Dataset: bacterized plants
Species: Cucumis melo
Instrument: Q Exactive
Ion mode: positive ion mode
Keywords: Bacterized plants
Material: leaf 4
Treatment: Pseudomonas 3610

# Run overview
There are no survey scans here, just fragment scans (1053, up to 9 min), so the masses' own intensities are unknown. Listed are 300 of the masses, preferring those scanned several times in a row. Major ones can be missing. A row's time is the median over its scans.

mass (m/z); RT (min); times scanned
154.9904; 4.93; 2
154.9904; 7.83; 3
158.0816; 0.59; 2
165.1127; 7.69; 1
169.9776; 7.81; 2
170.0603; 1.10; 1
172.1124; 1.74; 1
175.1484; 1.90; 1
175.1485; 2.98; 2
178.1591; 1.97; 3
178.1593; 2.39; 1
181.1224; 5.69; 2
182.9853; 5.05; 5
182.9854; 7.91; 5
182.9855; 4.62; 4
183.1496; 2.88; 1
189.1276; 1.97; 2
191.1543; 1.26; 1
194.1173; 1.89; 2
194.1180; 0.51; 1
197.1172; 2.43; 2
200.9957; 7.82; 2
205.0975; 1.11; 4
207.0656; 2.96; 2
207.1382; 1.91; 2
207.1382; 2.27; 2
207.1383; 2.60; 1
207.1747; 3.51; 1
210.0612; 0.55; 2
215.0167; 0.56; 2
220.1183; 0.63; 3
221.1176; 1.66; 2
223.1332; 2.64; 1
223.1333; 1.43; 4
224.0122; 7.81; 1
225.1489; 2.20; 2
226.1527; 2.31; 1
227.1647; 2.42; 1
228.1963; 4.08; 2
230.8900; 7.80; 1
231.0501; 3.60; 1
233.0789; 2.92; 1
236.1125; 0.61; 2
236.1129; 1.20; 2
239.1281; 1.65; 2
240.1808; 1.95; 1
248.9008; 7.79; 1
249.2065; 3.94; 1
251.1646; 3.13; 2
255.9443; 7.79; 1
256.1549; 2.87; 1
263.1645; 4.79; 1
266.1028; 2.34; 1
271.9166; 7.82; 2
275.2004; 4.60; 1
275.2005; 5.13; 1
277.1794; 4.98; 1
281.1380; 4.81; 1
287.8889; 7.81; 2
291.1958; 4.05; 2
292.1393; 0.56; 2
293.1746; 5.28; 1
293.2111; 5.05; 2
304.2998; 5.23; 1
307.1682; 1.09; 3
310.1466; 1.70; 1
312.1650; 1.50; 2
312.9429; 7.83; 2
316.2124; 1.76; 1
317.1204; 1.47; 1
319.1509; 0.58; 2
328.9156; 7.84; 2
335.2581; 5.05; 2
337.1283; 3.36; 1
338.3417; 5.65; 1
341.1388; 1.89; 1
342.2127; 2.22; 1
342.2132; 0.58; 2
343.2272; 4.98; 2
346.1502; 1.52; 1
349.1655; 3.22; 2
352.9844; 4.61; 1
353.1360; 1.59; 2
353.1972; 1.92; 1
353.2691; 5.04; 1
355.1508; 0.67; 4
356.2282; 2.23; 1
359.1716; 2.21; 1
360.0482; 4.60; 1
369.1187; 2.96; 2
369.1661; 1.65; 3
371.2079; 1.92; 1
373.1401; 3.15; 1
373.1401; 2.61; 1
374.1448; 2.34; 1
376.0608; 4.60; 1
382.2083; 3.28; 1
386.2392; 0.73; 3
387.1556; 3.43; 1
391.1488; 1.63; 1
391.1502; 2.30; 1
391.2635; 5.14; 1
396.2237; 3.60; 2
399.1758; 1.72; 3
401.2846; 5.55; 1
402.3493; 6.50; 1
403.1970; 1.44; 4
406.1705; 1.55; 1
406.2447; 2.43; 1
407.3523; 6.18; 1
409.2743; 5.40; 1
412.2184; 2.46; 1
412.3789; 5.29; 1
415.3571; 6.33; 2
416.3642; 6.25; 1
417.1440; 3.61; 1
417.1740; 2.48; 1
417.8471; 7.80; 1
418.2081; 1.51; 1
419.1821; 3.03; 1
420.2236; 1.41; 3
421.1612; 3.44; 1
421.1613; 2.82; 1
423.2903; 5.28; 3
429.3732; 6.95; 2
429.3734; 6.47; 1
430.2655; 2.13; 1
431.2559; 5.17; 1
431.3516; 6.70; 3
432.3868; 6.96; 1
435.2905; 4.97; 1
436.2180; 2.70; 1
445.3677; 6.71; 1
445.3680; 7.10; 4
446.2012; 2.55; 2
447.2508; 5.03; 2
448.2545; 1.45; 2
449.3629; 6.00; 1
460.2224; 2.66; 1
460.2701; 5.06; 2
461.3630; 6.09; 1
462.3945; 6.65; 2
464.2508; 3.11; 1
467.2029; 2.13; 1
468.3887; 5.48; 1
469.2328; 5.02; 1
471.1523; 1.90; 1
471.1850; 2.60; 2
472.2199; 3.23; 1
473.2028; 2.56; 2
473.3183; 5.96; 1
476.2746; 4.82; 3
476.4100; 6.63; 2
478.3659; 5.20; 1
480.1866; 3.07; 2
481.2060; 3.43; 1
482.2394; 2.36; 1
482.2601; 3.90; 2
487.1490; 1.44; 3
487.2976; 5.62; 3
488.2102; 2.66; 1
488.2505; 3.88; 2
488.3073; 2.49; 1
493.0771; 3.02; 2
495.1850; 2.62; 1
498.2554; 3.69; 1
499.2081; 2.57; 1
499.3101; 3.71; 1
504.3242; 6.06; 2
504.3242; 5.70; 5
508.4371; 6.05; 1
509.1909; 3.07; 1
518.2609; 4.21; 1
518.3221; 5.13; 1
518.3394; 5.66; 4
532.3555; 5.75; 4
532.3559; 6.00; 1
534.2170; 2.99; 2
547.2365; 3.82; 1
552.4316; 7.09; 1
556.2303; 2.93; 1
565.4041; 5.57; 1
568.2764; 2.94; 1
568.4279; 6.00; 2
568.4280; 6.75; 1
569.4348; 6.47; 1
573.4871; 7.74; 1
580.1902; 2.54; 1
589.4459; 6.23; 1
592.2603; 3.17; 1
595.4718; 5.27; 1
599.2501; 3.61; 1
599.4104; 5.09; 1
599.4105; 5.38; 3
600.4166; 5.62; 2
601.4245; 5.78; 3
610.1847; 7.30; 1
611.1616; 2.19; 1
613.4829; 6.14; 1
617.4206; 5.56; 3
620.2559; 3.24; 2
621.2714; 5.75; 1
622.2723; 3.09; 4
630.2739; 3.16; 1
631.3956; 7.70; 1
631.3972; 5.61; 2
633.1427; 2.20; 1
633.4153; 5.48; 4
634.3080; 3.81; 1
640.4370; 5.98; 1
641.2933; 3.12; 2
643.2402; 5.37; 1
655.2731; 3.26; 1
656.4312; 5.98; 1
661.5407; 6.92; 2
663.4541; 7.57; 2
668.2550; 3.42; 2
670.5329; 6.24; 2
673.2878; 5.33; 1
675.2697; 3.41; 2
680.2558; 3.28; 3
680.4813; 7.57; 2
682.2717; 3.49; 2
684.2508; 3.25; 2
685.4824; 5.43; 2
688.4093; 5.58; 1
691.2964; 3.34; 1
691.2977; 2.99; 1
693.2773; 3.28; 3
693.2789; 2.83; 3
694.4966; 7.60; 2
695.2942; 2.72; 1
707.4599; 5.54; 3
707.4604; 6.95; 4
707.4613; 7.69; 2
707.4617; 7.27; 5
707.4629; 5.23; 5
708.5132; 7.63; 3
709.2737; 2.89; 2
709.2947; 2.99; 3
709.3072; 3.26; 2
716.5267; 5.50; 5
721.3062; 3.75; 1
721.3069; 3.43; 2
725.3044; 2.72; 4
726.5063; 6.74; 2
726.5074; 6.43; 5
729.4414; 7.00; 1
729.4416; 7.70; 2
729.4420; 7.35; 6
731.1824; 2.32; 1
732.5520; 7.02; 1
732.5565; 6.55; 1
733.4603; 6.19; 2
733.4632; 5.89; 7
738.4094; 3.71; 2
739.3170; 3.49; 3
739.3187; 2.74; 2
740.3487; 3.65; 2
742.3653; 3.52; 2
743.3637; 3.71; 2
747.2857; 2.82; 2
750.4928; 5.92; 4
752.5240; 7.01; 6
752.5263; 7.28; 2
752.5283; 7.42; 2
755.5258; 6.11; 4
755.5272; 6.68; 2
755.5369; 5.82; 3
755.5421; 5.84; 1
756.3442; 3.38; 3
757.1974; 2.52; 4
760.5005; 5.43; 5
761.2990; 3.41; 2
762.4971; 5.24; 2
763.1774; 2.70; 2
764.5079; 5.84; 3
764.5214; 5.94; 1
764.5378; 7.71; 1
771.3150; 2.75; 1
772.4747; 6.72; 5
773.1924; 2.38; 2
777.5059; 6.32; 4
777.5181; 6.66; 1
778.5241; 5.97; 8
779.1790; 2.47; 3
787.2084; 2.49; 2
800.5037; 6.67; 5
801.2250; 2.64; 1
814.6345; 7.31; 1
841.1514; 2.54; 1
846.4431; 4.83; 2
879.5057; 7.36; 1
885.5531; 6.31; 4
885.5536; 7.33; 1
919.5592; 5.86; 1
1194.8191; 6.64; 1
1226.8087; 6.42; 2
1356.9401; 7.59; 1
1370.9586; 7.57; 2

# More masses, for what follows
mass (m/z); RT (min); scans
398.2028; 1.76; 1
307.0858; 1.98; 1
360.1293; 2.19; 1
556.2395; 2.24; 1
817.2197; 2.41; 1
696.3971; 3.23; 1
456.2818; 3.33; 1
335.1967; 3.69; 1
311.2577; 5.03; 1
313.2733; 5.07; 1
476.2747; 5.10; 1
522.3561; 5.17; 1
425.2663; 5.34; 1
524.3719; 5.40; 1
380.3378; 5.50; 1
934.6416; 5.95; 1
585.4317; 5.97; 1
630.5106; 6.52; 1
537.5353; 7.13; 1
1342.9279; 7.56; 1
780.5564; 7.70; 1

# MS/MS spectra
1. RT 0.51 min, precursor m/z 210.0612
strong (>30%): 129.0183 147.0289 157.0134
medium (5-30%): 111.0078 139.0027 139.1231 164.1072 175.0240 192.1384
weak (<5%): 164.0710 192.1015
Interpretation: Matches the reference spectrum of Citric acid. Formula C6H8O7, ion [M+NH4]+, structure O=C(O)CC(O)(CC(=O)O)C(=O)O.
Peak formulas, by exact mass: 111.0078: C5H3O3+; 129.0183: C5H5O4+; 147.0289: C5H7O5+ (loss of CH5NO2); 157.0134: C6H5O5+ (loss of 2 H2O + NH3); 175.0240: C6H7O6+ (loss of H2O + NH3)

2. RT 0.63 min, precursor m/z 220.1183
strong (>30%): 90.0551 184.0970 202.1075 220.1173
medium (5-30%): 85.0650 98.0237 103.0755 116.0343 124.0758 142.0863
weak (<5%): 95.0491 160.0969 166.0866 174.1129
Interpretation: C9H17NO5, seen as [M+H]+. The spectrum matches pantothenic acid, O=C(NCCC(=O)O)C(O)C(C)(C)CO (MSI level 2).
Peak formulas, by exact mass: 85.0650: C5H9O+; 90.0551: C3H8NO2+; 95.0491: C6H7O+; 98.0237: C4H4NO2+; 103.0755: C5H11O2+ (piece *C(O)C(C)(C)CO); 116.0343: C4H6NO3+ (piece *C(=O)NCCC(=O)O); 124.0758: C7H10NO+; 142.0863: C7H12NO2+ (loss of C2H6O3); 160.0969: C7H14NO3+ (piece *CNC(=O)C(O)C(C)(C)CO); 166.0866: C9H12NO2+ (loss of 3 H2O); 174.1129: C8H16NO3+ (loss of CH2O2); 184.0970: C9H14NO3+ (loss of 2 H2O); 202.1075: C9H16NO4+ (loss of H2O); 220.1173: C9H18NO5+ (precursor)

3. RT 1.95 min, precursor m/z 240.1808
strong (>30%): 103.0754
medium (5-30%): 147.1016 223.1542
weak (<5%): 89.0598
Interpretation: [M+NH4]+ of C10H22O5: Tetraglyme, COCCOCCOCCOCCOC. (p = 0.97).
Ranked candidates for C10H22O5 [M+NH4]+: Tetraglyme, COCCOCCOCCOCCOC, p=97%; other, p=3%
Peak formulas, by exact mass: 103.0754: C5H11O2+ (piece *CCOCCOC); 147.1016: C7H15O3+ (piece *CCOCCOCCOC); 223.1542: C10H23O5+ (loss of NH3)

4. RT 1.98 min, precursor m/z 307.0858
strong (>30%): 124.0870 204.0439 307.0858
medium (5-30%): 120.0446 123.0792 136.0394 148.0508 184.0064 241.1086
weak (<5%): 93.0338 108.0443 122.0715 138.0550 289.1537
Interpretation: [M+H]+ of C13H14N4O3S, probably Cc1cc(C)nc(NS(=O)(=O)c2ccc(NC=O)cc2)n1. (p = 0.73).
Ranked candidates for C13H14N4O3S [M+H]+: Cc1cc(C)nc(NS(=O)(=O)c2ccc(NC=O)cc2)n1, p=73%; other, p=27%
Peak formulas, by exact mass: 93.0338: C6H5O+; 108.0443: C6H6NO+; 120.0446: C7H6NO+ (piece *c1ccc(NC=O)cc1); 122.0715: C6H8N3+ (piece *Nc1nc(C)cc(C)n1); 123.0792: C6H9N3+•; 124.0870: C6H10N3+ (piece *Nc1nc(C)cc(C)n1); 136.0394: C7H6NO2+; 138.0550: C7H8NO2+; 148.0508: C7H6N3O+; 184.0064: C7H6NO3S+ (piece *S(=O)(=O)c1ccc(NC=O)cc1); 204.0439: C6H10N3O3S+; 241.1086: C13H13N4O+ (loss of H2O2S); 307.0858: C13H15N4O3S+ (precursor)

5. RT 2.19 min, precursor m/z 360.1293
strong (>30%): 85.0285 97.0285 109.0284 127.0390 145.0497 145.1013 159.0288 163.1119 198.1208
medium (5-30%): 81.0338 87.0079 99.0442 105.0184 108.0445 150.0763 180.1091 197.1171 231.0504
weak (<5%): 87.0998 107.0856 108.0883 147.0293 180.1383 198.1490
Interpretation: [M+NH4]+ of C15H18O9; a weak lead is O=C(O)CC(=O)OCC1OC(Oc2ccccc2)C(O)C(O)C1O or something close to it. (p = 0.69).
Peak formulas, by exact mass: 81.0338: C5H5O+; 85.0285: C4H5O2+; 87.0079: C3H3O3+; 97.0285: C5H5O2+; 99.0442: C5H7O2+; 105.0184: C3H5O4+; 109.0284: C6H5O2+; 127.0390: C6H7O3+; 145.0497: C6H9O4+; 145.1013: C11H13+; 150.0763: C5H12NO4+; 159.0288: C6H7O5+; 163.1119: C11H15O+; 197.1171: C11H17O3+; 198.1490: C11H20NO2+; 231.0504: C9H11O7+

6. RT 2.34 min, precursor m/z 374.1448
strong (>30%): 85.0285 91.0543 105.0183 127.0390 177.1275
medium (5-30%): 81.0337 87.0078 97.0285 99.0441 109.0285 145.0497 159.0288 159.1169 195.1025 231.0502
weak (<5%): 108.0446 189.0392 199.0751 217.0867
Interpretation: [M+NH4]+ of C16H20O9; a weak lead is O=C(O)CC(=O)OCC1OC(OCc2ccccc2)C(O)C(O)C1O or something close to it. (p = 0.64).
Peak formulas, by exact mass: 81.0337: C5H5O+; 85.0285: C4H5O2+; 87.0078: C3H3O3+; 91.0543: C7H7+; 97.0285: C5H5O2+; 99.0441: C5H7O2+; 105.0183: C3H5O4+; 109.0285: C6H5O2+; 127.0390: C6H7O3+; 145.0497: C6H9O4+; 159.0288: C6H7O5+; 159.1169: C12H15+; 177.1275: C12H17O+; 195.1025: C11H15O3+; 231.0502: C9H11O7+

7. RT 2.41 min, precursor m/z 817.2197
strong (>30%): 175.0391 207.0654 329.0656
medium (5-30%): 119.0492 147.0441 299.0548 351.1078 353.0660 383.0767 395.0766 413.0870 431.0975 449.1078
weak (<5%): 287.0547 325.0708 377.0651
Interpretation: [M+H]+ of C38H40O20; a weak lead is 7-O-(6-sinapoylglucosyl)isoorientin, COc1cc(C=CC(=O)OCC2OC(Oc3cc4oc(-c5ccc(O)c(O)c5)cc(=O)c4c(O)c3C3OC(CO)C(O)C(O)C3O)C(O)C(O)C2O)cc(OC)c1O or something close to it. (p = 0.53).
Ranked candidates for C38H40O20 [M+H]+: 7-O-(6-sinapoylglucosyl)isoorientin, COc1cc(C=CC(=O)OCC2OC(Oc3cc4oc(-c5ccc(O)c(O)c5)cc(=O)c4c(O)c3C3OC(CO)C(O)C(O)C3O)C(O)C(O)C2O)cc(OC)c1O, p=27%; other, p=73%
Peak formulas, by exact mass: 119.0492: C8H7O+; 147.0441: C9H7O2+; 175.0391: C10H7O3+; 207.0654: C11H11O4+; 299.0548: C16H11O6+; 329.0656: C17H13O7+; 351.1078: C17H19O8+; 353.0660: C19H13O7+; 383.0767: C20H15O8+; 395.0766: C21H15O8+; 413.0870: C21H17O9+; 431.0975: C21H19O10+; 449.1078: C21H21O11+

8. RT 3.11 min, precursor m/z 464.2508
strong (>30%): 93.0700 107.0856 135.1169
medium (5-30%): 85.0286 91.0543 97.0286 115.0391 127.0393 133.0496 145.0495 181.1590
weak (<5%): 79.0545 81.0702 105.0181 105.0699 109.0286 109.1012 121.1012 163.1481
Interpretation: [M+NH4]+ of C21H34O10; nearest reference CC1(C)C2CC=C(COC3OC(COC4OCC(O)(CO)C4O)C(O)C(O)C3O)C1C2, or a close isomer. The spectrum does not separate it from [(1S,5R)-6,6-Dimethylbicyclo[3.1.1]hept-2-en-2-yl]methyl 6-O-alpha-L-arabinopyranosyl-beta-D-glucopyranoside (CC1(C)C2CC=C(COC3OC(COC4OCC(O)C(O)C4O)C(O)C(O)C3O)C1C2).
Peak formulas, by exact mass: 79.0545: C6H7+; 85.0286: C4H5O2+; 91.0543: C7H7+; 93.0700: C7H9+; 97.0286: C5H5O2+; 105.0699: C8H9+; 107.0856: C8H11+; 109.0286: C6H5O2+; 115.0391: C5H7O3+; 127.0393: C6H7O3+; 133.0496: C5H9O4+; 135.1169: C10H15+; 145.0495: C6H9O4+

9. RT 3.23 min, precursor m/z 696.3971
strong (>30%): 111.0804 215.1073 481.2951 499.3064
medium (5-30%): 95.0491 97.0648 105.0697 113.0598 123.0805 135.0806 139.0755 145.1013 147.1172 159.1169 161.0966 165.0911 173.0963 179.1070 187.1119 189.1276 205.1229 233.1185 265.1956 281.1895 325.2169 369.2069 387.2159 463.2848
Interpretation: C36H54O12, [M+NH4]+: arvenin III or an isomer (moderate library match). CC(C)(O)C=CC(=O)C(C)(O)C1C(O)CC2(C)C3CC=C4C(CC(OC5OC(CO)C(O)C(O)C5O)C(=O)C4(C)C)C3(C)C(=O)CC12C.
Peak formulas, by exact mass: 95.0491: C6H7O+; 97.0648: C6H9O+; 105.0697: C8H9+; 111.0804: C7H11O+; 113.0598: C6H9O2+; 123.0805: C8H11O+; 135.0806: C9H11O+; 139.0755: C8H11O2+; 145.1013: C11H13+; 147.1172: C11H15+; 159.1169: C12H15+; 161.0966: C11H13O+; 173.0963: C12H13O+; 187.1119: C13H15O+; 189.1276: C13H17O+; 369.2069: C23H29O4+; 387.2159: C23H31O5+; 499.3064: C30H43O6+

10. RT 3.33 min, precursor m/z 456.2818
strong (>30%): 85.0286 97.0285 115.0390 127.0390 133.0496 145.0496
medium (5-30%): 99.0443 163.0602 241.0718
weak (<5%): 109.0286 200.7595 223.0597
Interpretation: [M+NH4]+ of C20H38O10; a weak lead is CCCCCCCCOC1OC(COC2OC(C)C(O)C(O)C2O)C(O)C(O)C1O or something close to it. (p = 0.52). Likely class: Fatty Acyls.
Peak formulas, by exact mass: 85.0286: C4H5O2+; 97.0285: C5H5O2+; 99.0443: C5H7O2+; 115.0390: C5H7O3+; 127.0390: C6H7O3+; 133.0496: C5H9O4+; 145.0496: C6H9O4+; 163.0602: C6H11O5+; 223.0597: C11H11O5+; 241.0718: C11H13O6+

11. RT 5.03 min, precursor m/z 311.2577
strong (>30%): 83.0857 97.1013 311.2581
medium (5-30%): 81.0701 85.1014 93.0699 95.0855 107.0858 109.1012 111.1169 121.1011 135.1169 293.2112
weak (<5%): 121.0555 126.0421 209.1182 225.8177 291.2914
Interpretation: Tentatively the lipid MG 16:1 (C19H36O4, [M+H-H2O]+). (p = 0.76).
Peak formulas, by exact mass: 81.0701: C6H9+; 83.0857: C6H11+; 85.1014: C6H13+; 93.0699: C7H9+; 95.0855: C7H11+; 97.1013: C7H13+; 107.0858: C8H11+; 109.1012: C8H13+; 111.1169: C8H15+; 121.1011: C9H13+; 135.1169: C10H15+; 311.2581: C19H35O3+ (precursor)

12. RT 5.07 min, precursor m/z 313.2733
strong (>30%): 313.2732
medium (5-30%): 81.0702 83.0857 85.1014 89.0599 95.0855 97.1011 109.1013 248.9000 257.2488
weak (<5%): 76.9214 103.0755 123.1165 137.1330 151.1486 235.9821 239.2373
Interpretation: Likely the lipid MG 16:0 (C19H38O4, [M+H-H2O]+). (p = 0.83).
Peak formulas, by exact mass: 81.0702: C6H9+; 83.0857: C6H11+; 85.1014: C6H13+; 95.0855: C7H11+; 97.1011: C7H13+; 103.0755: C5H11O2+; 109.1013: C8H13+; 123.1165: C9H15+; 137.1330: C10H17+; 151.1486: C11H19+; 239.2373: C16H31O+ (loss of C3H6O2); 257.2488: C16H33O2+ (loss of C3H4O); 313.2732: C19H37O3+ (precursor)

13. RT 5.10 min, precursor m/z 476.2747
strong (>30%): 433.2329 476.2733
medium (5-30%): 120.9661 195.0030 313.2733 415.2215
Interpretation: LPE 16:0, C21H44NO7P, [M+Na]+ (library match).
Peak formulas, by exact mass: 195.0030: C3H9NaO6P+; 313.2733: C19H37O3+; 415.2215: C19H37NaO6P+ (loss of C2H7NO); 433.2329: C19H39NaO7P+ (loss of C2H5N); 476.2733: C21H44NNaO7P+ (precursor)

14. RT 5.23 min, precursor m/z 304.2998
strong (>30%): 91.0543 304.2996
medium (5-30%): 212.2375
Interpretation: Benzododecinium, CCCCCCCCCCCC[N+](C)(C)Cc1ccccc1 or a close isomer (C21H38N, [M]+). (p = 0.97).
Peak formulas, by exact mass: 91.0543: C7H7+; 212.2375: C14H30N+ (loss of C7H8); 304.2996: C21H38N+ (precursor)

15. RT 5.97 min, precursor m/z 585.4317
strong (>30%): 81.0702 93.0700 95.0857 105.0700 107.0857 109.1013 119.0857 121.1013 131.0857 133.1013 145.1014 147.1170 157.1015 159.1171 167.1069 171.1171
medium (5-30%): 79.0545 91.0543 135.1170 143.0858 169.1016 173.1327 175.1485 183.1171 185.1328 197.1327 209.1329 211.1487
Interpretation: Level 3: C40H56O3 | [M+H]+ | Antheraxanthin or isomer | CC(C=CC=C(C)C=CC1=C(C)CC(O)CC1(C)C)=CC=CC=C(C)C=CC=C(C)C=CC12OC1(C)CC(O)CC2(C)C.
Peak formulas, by exact mass: 93.0700: C7H9+; 95.0857: C7H11+; 105.0700: C8H9+; 107.0857: C8H11+; 109.1013: C8H13+; 119.0857: C9H11+; 121.1013: C9H13+; 131.0857: C10H11+; 133.1013: C10H13+; 135.1170: C10H15+; 143.0858: C11H11+; 145.1014: C11H13+; 147.1170: C11H15+; 157.1015: C12H13+; 159.1171: C12H15+; 169.1016: C13H13+; 171.1171: C13H15+; 173.1327: C13H17+; 175.1485: C13H19+; 183.1171: C14H15+; 185.1328: C14H17+; 197.1327: C15H17+; 209.1329: C16H17+; 211.1487: C16H19+

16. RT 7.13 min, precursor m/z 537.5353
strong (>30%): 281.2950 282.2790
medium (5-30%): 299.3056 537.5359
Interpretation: [M+H]+ of C34H68N2O2; probably N-[2-(hexadecanoylamino)ethyl]hexadecanamide, CCCCCCCCCCCCCCCC(=O)NCCNC(=O)CCCCCCCCCCCCCCC or a near isomer. (p = 0.73).
Peak formulas, by exact mass: 281.2950: C18H37N2+; 282.2790: C18H36NO+; 299.3056: C18H39N2O+; 537.5359: C34H69N2O2+ (precursor)

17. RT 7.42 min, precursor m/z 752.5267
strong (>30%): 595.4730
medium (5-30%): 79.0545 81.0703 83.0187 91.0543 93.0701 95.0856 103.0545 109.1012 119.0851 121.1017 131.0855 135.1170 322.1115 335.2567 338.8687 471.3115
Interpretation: [M+NH4]+ of C42H71O8P; a weak lead is CCC=CCC=CCC=CCC=CCCCCC(=O)OC(COC(=O)CCCCCCCC=CCC=CCCCCCC)COP(=O)(O)OCC or something close to it. (p = 0.52).
Peak formulas, by exact mass: 79.0545: C6H7+; 81.0703: C6H9+; 91.0543: C7H7+; 93.0701: C7H9+; 95.0856: C7H11+; 103.0545: C8H7+; 109.1012: C8H13+; 119.0851: C9H11+; 121.1017: C9H13+; 131.0855: C10H11+; 135.1170: C10H15+; 471.3115: C29H43O5+; 595.4730: C39H63O4+

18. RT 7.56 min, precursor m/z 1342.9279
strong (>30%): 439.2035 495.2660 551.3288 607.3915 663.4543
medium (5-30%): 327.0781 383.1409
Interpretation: [2M+NH4]+ of C42H63O4P; best candidate, uncertain: Tris(2,4-di-tert-butylphenyl)phosphate, CC(C)(C)c1ccc(OP(=O)(Oc2ccc(C(C)(C)C)cc2C(C)(C)C)Oc2ccc(C(C)(C)C)cc2C(C)(C)C)c(C(C)(C)C)c1. This ion alone may not settle the call. (p = 0.63).
Peak formulas, by exact mass: 327.0781: C18H16O4P+; 383.1409: C22H24O4P+; 439.2035: C26H32O4P+

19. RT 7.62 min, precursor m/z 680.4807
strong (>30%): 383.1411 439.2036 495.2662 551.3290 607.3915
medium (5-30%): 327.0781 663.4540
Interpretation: Appears at about the same time as scan 18, and the two masses fit one molecule, C42H63O4P, as [2M+NH4]+ there and [M+NH4]+ here. [M+NH4]+ of C42H63O4P, probably Tris(2,4-di-tert-butylphenyl)phosphate, CC(C)(C)c1ccc(OP(=O)(Oc2ccc(C(C)(C)C)cc2C(C)(C)C)Oc2ccc(C(C)(C)C)cc2C(C)(C)C)c(C(C)(C)C)c1. (p = 0.84). Likely class: Organic phosphoric acids and derivatives.
Ranked candidates for C42H63O4P [M+NH4]+: Tris(2,4-di-tert-butylphenyl)phosphate, CC(C)(C)c1ccc(OP(=O)(Oc2ccc(C(C)(C)C)cc2C(C)(C)C)Oc2ccc(C(C)(C)C)cc2C(C)(C)C)c(C(C)(C)C)c1, p=84%; other, p=16%
Peak formulas, by exact mass: 327.0781: C18H16O4P+; 383.1411: C22H24O4P+; 439.2036: C26H32O4P+; 495.2662: C30H40O4P+; 551.3290: C34H48O4P+; 607.3915: C38H56O4P+ (loss of C4H11N); 663.4540: C42H64O4P+ (loss of NH3)

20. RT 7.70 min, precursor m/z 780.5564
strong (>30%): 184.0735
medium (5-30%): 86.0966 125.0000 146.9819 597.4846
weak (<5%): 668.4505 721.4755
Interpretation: Likely the lipid PC 36:5 (C44H78NO8P, [M+H]+). (p = 0.82).
Peak formulas, by exact mass: 86.0966: C5H12N+; 125.0000: C2H6O4P+; 184.0735: C5H15NO4P+; 597.4846: C32H70O7P+

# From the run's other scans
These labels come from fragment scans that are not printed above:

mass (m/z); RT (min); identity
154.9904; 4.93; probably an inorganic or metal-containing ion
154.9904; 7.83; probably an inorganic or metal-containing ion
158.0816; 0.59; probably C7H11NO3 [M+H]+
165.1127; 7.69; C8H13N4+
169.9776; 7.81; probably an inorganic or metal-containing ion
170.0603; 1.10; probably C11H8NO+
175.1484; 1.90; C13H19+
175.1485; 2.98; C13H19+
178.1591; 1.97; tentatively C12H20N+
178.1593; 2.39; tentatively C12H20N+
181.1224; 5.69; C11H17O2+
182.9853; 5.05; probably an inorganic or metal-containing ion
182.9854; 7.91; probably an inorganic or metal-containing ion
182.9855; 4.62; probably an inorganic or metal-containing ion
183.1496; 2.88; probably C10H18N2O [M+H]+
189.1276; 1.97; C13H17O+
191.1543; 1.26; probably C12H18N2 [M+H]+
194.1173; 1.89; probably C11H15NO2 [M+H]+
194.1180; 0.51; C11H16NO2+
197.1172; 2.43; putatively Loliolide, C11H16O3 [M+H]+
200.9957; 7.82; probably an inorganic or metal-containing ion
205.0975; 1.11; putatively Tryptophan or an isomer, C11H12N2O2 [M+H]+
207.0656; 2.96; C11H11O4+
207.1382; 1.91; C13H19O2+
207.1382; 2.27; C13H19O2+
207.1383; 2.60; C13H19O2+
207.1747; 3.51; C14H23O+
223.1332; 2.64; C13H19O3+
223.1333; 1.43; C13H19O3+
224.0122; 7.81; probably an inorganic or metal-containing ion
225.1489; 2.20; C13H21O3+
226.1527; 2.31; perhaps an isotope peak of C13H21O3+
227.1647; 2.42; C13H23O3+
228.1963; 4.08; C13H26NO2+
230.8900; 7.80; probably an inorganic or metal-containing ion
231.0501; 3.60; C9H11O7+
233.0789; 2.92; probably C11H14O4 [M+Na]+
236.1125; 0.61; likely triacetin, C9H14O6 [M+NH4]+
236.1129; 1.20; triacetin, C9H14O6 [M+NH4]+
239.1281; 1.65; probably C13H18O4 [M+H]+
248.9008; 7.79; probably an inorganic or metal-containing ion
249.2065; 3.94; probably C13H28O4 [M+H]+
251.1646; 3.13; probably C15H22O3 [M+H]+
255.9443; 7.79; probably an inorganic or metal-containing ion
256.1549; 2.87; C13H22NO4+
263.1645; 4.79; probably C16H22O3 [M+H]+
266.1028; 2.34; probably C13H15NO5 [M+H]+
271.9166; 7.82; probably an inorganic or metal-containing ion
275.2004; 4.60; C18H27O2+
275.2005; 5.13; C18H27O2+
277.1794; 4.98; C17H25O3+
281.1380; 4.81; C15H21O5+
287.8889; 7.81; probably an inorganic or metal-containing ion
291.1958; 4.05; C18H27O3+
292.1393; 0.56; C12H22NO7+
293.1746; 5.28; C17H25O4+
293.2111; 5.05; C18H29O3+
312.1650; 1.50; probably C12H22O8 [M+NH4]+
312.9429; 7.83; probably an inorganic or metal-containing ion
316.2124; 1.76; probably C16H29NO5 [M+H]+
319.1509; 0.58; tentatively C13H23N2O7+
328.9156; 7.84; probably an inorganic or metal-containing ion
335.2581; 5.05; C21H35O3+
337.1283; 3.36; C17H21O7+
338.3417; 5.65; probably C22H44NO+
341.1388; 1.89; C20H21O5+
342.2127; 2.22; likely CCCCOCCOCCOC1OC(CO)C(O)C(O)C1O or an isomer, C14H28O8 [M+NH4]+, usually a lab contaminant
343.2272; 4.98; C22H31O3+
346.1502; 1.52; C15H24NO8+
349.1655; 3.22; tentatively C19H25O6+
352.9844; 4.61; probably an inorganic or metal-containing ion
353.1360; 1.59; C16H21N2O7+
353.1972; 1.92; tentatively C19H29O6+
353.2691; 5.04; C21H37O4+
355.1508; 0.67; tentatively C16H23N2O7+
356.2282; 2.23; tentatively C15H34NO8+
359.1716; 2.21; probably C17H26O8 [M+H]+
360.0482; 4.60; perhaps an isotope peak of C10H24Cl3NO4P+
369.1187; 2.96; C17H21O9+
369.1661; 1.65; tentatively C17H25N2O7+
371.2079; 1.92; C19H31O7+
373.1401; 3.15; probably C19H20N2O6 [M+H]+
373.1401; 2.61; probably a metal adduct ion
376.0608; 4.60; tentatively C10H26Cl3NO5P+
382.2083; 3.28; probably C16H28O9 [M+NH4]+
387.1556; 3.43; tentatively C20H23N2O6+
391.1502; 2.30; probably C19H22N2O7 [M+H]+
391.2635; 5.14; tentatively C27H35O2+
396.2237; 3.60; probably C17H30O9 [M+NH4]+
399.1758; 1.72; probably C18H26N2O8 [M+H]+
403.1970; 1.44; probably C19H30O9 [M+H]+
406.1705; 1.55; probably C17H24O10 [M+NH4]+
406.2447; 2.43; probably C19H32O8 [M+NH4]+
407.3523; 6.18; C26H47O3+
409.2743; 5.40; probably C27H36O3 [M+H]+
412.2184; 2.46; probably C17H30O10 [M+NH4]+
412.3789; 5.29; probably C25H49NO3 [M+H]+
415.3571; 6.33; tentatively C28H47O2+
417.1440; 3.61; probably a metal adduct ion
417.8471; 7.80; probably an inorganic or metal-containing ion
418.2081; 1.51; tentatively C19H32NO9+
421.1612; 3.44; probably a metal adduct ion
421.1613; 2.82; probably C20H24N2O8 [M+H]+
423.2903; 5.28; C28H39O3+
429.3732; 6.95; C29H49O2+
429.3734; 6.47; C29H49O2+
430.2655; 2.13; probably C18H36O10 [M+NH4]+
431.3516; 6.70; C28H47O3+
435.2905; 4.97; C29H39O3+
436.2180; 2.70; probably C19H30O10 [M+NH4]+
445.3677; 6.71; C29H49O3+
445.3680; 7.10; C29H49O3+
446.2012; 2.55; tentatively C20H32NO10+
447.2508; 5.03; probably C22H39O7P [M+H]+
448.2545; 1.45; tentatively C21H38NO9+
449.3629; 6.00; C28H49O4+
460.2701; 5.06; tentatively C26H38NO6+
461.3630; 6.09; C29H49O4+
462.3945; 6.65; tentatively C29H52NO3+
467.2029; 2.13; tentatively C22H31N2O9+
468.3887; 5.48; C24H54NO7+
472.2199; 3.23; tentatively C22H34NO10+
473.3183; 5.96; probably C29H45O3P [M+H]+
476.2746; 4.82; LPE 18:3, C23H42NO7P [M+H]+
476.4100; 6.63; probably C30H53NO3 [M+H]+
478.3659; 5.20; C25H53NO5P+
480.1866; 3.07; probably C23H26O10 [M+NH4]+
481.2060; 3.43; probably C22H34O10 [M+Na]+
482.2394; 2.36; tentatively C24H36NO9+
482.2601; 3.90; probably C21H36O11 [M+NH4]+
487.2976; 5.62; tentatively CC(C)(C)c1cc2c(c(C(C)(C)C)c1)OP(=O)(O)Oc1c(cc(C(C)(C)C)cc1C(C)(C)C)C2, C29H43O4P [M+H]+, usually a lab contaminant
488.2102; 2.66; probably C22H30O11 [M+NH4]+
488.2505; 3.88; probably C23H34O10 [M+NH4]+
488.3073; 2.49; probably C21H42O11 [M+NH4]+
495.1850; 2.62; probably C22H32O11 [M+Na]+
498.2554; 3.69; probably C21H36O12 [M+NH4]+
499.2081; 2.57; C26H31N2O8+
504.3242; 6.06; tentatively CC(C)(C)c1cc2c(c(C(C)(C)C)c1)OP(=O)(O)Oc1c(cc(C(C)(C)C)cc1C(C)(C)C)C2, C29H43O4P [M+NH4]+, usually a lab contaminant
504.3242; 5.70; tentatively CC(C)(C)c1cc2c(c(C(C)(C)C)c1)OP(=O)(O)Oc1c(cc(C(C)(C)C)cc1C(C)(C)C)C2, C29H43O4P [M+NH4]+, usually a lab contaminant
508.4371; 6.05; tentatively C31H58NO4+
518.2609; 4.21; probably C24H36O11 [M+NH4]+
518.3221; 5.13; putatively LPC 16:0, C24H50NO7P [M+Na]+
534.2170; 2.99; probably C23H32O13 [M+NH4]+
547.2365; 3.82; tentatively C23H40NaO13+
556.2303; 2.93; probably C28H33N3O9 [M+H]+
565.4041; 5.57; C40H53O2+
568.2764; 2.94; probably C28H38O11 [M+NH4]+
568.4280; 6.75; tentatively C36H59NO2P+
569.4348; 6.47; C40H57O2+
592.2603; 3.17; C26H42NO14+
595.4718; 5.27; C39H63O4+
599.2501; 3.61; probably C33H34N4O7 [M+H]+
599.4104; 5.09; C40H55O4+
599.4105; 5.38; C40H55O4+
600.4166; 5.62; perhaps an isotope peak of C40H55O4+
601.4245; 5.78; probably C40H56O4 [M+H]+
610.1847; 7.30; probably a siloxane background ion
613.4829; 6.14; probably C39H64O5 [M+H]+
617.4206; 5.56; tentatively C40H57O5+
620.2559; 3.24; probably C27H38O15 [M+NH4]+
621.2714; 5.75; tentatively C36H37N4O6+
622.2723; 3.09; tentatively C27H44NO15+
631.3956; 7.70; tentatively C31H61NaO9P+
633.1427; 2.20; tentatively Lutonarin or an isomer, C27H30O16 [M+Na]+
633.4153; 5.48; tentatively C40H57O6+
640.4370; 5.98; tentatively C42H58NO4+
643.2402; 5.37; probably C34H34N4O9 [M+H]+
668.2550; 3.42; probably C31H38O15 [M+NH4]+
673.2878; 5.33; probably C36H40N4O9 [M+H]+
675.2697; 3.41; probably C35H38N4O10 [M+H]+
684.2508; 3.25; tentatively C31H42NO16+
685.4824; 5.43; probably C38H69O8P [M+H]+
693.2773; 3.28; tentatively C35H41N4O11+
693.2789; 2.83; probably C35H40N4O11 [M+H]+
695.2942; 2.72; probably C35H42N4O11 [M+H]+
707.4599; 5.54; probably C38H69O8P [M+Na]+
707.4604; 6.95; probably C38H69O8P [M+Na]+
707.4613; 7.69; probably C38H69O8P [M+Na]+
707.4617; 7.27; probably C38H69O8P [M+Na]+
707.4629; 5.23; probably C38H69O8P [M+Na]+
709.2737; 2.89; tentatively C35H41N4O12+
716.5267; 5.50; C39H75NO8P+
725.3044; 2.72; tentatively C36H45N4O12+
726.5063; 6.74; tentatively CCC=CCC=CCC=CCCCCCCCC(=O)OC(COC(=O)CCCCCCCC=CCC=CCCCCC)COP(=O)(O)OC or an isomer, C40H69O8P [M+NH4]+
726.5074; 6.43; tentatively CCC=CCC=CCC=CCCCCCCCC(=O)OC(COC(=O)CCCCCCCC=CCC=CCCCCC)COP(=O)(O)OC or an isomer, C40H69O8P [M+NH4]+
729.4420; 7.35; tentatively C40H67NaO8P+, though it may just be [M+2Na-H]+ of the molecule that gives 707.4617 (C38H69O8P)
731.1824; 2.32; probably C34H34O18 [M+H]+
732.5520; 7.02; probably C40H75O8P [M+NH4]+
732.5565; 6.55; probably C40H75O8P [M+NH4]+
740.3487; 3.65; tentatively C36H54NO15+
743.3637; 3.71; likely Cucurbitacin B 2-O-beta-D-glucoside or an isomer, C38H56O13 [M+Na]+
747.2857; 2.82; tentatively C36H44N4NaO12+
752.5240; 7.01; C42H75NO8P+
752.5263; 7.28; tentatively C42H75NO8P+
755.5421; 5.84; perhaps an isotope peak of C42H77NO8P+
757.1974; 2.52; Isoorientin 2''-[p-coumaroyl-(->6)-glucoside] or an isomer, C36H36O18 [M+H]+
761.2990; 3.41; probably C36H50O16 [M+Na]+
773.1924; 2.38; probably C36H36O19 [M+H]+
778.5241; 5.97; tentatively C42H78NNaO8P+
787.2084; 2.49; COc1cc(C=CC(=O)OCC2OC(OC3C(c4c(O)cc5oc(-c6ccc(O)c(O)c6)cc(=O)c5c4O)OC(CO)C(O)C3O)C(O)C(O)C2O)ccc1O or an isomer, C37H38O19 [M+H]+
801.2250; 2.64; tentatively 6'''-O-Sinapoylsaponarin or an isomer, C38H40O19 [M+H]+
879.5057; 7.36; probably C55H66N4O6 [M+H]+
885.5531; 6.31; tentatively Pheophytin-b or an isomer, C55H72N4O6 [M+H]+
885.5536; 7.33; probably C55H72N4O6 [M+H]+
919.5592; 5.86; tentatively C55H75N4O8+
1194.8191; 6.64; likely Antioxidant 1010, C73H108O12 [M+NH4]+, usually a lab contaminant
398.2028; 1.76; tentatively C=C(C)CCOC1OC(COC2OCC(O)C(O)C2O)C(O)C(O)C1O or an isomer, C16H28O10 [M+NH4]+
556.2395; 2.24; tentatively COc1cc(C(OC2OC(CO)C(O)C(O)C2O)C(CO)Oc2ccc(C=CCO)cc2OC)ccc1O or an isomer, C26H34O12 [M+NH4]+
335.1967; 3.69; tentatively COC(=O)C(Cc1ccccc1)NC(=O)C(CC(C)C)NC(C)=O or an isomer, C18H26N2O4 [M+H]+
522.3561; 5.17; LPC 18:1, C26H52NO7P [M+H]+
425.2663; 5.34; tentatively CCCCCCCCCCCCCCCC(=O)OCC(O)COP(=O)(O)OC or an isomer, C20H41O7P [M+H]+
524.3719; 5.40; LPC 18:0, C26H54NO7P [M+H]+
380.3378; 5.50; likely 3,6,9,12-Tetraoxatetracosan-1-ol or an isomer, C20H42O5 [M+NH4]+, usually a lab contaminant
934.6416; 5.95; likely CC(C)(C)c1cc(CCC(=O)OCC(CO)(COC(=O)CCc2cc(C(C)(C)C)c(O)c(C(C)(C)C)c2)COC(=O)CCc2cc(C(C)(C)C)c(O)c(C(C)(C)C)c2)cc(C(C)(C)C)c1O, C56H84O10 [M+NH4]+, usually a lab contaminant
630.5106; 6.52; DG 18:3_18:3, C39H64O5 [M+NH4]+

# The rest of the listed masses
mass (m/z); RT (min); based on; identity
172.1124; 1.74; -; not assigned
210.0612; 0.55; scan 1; putatively Citric acid, C6H8O7 [M+NH4]+
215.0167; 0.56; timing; probably [M+Na]+ of the molecule that gives 210.0612 (putatively Citric acid)
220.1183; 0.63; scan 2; putatively pantothenic acid, C9H17NO5 [M+H]+
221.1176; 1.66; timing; probably [M+H-H2O]+ of the molecule that gives 239.1281 (C13H18O4)
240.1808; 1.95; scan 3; Tetraglyme, C10H22O5 [M+NH4]+, usually a lab contaminant
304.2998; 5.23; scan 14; Benzododecinium or an isomer, C21H38N [M]+, usually a lab contaminant
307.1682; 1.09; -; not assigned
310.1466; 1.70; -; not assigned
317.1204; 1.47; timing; probably [M+Na]+ of the molecule that gives 312.1650 (C12H22O8)
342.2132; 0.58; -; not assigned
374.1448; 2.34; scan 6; tentatively O=C(O)CC(=O)OCC1OC(OCc2ccccc2)C(O)C(O)C1O or an isomer, C16H20O9 [M+NH4]+
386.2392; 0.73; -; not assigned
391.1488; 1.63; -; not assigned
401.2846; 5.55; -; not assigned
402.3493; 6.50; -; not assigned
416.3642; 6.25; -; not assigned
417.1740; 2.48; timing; probably [M+Na]+ of the molecule that gives 412.2184 (C17H30O10)
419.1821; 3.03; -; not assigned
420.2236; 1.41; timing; probably [M+NH4]+ of the molecule that gives 403.1970 (C19H30O9)
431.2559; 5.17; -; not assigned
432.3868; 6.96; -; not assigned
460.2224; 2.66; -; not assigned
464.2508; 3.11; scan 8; tentatively CC1(C)C2CC=C(COC3OC(COC4OCC(O)(CO)C4O)C(O)C(O)C3O)C1C2 or an isomer, C21H34O10 [M+NH4]+
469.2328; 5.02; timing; probably [M+Na]+ of the molecule that gives 447.2508 (C22H39O7P)
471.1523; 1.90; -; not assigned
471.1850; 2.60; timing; probably [M+H]+ of the molecule that gives 488.2102 (C22H30O11)
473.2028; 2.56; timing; probably [M+H]+ of the molecule that gives 495.1850 (C22H32O11)
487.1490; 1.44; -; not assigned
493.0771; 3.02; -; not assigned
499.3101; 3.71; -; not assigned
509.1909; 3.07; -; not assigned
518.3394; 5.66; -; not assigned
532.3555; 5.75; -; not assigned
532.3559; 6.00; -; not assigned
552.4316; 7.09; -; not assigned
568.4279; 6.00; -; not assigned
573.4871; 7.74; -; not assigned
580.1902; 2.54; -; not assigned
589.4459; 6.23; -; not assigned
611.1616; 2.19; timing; probably [M+H]+ of the molecule that gives 633.1427 (tentatively Lutonarin or an isomer)
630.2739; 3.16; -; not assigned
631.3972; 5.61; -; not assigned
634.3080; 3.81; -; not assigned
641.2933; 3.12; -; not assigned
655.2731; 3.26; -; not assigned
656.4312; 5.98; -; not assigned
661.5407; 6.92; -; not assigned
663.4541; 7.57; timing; probably [M+H]+ of the molecule that gives 680.4813 (likely Tris(2,4-di-tert-butylphenyl)phosphate), usually a lab contaminant
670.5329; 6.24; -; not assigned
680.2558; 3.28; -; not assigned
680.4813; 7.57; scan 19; likely Tris(2,4-di-tert-butylphenyl)phosphate, C42H63O4P [M+NH4]+, usually a lab contaminant
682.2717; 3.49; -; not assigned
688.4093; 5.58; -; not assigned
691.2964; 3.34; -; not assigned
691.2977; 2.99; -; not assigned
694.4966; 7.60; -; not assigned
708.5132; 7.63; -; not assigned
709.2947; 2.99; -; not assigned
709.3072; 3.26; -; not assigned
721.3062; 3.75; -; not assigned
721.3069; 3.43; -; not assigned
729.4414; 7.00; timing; probably [M+2Na-H]+ of the molecule that gives 707.4604 (C38H69O8P)
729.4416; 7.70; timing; probably [M+2Na-H]+ of the molecule that gives 707.4613 (C38H69O8P)
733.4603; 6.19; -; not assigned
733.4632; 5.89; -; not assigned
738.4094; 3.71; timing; probably [M+NH4]+ of the molecule that gives 743.3637 (likely Cucurbitacin B 2-O-beta-D-glucoside or an isomer)
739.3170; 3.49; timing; probably [M+H]+ of the molecule that gives 761.2990 (C36H50O16)
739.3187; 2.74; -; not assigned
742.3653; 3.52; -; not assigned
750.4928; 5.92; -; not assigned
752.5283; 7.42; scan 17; tentatively CCC=CCC=CCC=CCC=CCCCCC(=O)OC(COC(=O)CCCCCCCC=CCC=CCCCCCC)COP(=O)(O)OCC or an isomer, C42H71O8P [M+NH4]+
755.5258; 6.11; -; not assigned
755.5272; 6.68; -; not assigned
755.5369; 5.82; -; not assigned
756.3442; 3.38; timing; probably [M+NH4]+ of the molecule that gives 761.2990 (C36H50O16)
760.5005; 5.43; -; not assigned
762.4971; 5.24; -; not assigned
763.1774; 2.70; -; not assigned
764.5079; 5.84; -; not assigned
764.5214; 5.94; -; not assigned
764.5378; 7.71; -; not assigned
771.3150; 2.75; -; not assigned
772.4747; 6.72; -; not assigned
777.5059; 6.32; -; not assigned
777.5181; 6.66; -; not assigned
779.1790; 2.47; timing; probably [M+Na]+ of the molecule that gives 757.1974 (C36H36O18)
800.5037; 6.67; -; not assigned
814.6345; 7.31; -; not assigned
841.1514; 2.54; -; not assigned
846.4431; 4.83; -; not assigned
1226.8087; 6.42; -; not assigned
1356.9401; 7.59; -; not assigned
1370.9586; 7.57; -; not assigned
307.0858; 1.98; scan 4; likely Cc1cc(C)nc(NS(=O)(=O)c2ccc(NC=O)cc2)n1, C13H14N4O3S [M+H]+
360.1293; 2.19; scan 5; tentatively O=C(O)CC(=O)OCC1OC(Oc2ccccc2)C(O)C(O)C1O or an isomer, C15H18O9 [M+NH4]+
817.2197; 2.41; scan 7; tentatively 7-O-(6-sinapoylglucosyl)isoorientin or an isomer, C38H40O20 [M+H]+
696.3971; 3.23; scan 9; tentatively arvenin III or an isomer, C36H54O12 [M+NH4]+
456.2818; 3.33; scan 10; tentatively CCCCCCCCOC1OC(COC2OC(C)C(O)C(O)C2O)C(O)C(O)C1O or an isomer, C20H38O10 [M+NH4]+
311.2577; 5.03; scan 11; tentatively MG 16:1, C19H36O4 [M+H-H2O]+
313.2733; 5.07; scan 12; likely MG 16:0, C19H38O4 [M+H-H2O]+
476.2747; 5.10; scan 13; putatively LPE 16:0, C21H44NO7P [M+Na]+
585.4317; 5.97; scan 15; tentatively Antheraxanthin or an isomer, C40H56O3 [M+H]+
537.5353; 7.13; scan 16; likely N-[2-(hexadecanoylamino)ethyl]hexadecanamide or an isomer, C34H68N2O2 [M+H]+, usually a lab contaminant
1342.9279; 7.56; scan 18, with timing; probably [2M+NH4]+ of the molecule that gives 680.4813 (likely Tris(2,4-di-tert-butylphenyl)phosphate), usually a lab contaminant
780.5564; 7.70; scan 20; likely PC 36:5, C44H78NO8P [M+H]+

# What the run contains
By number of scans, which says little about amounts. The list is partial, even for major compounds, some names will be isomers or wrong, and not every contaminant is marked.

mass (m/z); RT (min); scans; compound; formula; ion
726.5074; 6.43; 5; tentatively CCC=CCC=CCC=CCCCCCCCC(=O)OC(COC(=O)CCCCCCCC=CCC=CCCCCC)COP(=O)(O)OC or an isomer; C40H69O8P; [M+NH4]+
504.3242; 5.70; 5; tentatively CC(C)(C)c1cc2c(c(C(C)(C)C)c1)OP(=O)(O)Oc1c(cc(C(C)(C)C)cc1C(C)(C)C)C2, usually a lab contaminant; C29H43O4P; [M+NH4]+
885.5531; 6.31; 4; tentatively Pheophytin-b or an isomer; C55H72N4O6; [M+H]+
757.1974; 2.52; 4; Isoorientin 2''-[p-coumaroyl-(->6)-glucoside] or an isomer; C36H36O18; [M+H]+
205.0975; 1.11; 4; putatively Tryptophan or an isomer; C11H12N2O2; [M+H]+
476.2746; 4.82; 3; LPE 18:3; C23H42NO7P; [M+H]+
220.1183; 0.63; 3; putatively pantothenic acid; C9H17NO5; [M+H]+
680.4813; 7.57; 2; likely Tris(2,4-di-tert-butylphenyl)phosphate, usually a lab contaminant; C42H63O4P; [M+NH4]+
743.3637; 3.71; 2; likely Cucurbitacin B 2-O-beta-D-glucoside or an isomer; C38H56O13; [M+Na]+
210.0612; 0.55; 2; putatively Citric acid; C6H8O7; [M+NH4]+
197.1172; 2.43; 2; putatively Loliolide; C11H16O3; [M+H]+
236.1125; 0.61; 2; likely triacetin; C9H14O6; [M+NH4]+
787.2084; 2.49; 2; COc1cc(C=CC(=O)OCC2OC(OC3C(c4c(O)cc5oc(-c6ccc(O)c(O)c6)cc(=O)c5c4O)OC(CO)C(O)C3O)C(O)C(O)C2O)ccc1O or an isomer; C37H38O19; [M+H]+
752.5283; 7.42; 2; tentatively CCC=CCC=CCC=CCC=CCCCCC(=O)OC(COC(=O)CCCCCCCC=CCC=CCCCCCC)COP(=O)(O)OCC or an isomer; C42H71O8P; [M+NH4]+
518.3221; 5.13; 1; putatively LPC 16:0; C24H50NO7P; [M+Na]+
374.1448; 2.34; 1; tentatively O=C(O)CC(=O)OCC1OC(OCc2ccccc2)C(O)C(O)C1O or an isomer; C16H20O9; [M+NH4]+
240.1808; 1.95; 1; Tetraglyme, usually a lab contaminant; C10H22O5; [M+NH4]+
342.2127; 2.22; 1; likely CCCCOCCOCCOC1OC(CO)C(O)C(O)C1O or an isomer, usually a lab contaminant; C14H28O8; [M+NH4]+
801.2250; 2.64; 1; tentatively 6'''-O-Sinapoylsaponarin or an isomer; C38H40O19; [M+H]+
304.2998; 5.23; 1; Benzododecinium or an isomer, usually a lab contaminant; C21H38N; [M]+
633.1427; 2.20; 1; tentatively Lutonarin or an isomer; C27H30O16; [M+Na]+
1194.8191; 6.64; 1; likely Antioxidant 1010, usually a lab contaminant; C73H108O12; [M+NH4]+
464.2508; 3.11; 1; tentatively CC1(C)C2CC=C(COC3OC(COC4OCC(O)(CO)C4O)C(O)C(O)C3O)C1C2 or an isomer; C21H34O10; [M+NH4]+
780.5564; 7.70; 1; likely PC 36:5; C44H78NO8P; [M+H]+
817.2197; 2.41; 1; tentatively 7-O-(6-sinapoylglucosyl)isoorientin or an isomer; C38H40O20; [M+H]+
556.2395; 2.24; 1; tentatively COc1cc(C(OC2OC(CO)C(O)C(O)C2O)C(CO)Oc2ccc(C=CCO)cc2OC)ccc1O or an isomer; C26H34O12; [M+NH4]+
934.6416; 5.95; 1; likely CC(C)(C)c1cc(CCC(=O)OCC(CO)(COC(=O)CCc2cc(C(C)(C)C)c(O)c(C(C)(C)C)c2)COC(=O)CCc2cc(C(C)(C)C)c(O)c(C(C)(C)C)c2)cc(C(C)(C)C)c1O, usually a lab contaminant; C56H84O10; [M+NH4]+
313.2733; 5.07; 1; likely MG 16:0; C19H38O4; [M+H-H2O]+
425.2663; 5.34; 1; tentatively CCCCCCCCCCCCCCCC(=O)OCC(O)COP(=O)(O)OC or an isomer; C20H41O7P; [M+H]+
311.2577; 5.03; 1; tentatively MG 16:1; C19H36O4; [M+H-H2O]+
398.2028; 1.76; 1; tentatively C=C(C)CCOC1OC(COC2OCC(O)C(O)C2O)C(O)C(O)C1O or an isomer; C16H28O10; [M+NH4]+
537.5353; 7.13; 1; likely N-[2-(hexadecanoylamino)ethyl]hexadecanamide or an isomer, usually a lab contaminant; C34H68N2O2; [M+H]+
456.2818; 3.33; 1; tentatively CCCCCCCCOC1OC(COC2OC(C)C(O)C(O)C2O)C(O)C(O)C1O or an isomer; C20H38O10; [M+NH4]+
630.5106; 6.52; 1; DG 18:3_18:3; C39H64O5; [M+NH4]+
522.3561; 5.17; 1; LPC 18:1; C26H52NO7P; [M+H]+
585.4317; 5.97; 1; tentatively Antheraxanthin or an isomer; C40H56O3; [M+H]+
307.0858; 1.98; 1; likely Cc1cc(C)nc(NS(=O)(=O)c2ccc(NC=O)cc2)n1; C13H14N4O3S; [M+H]+
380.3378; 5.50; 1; likely 3,6,9,12-Tetraoxatetracosan-1-ol or an isomer, usually a lab contaminant; C20H42O5; [M+NH4]+
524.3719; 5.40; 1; LPC 18:0; C26H54NO7P; [M+H]+
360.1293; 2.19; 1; tentatively O=C(O)CC(=O)OCC1OC(Oc2ccccc2)C(O)C(O)C1O or an isomer; C15H18O9; [M+NH4]+
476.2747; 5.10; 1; putatively LPE 16:0; C21H44NO7P; [M+Na]+
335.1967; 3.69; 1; tentatively COC(=O)C(Cc1ccccc1)NC(=O)C(CC(C)C)NC(C)=O or an isomer; C18H26N2O4; [M+H]+
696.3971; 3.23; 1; tentatively arvenin III or an isomer; C36H54O12; [M+NH4]+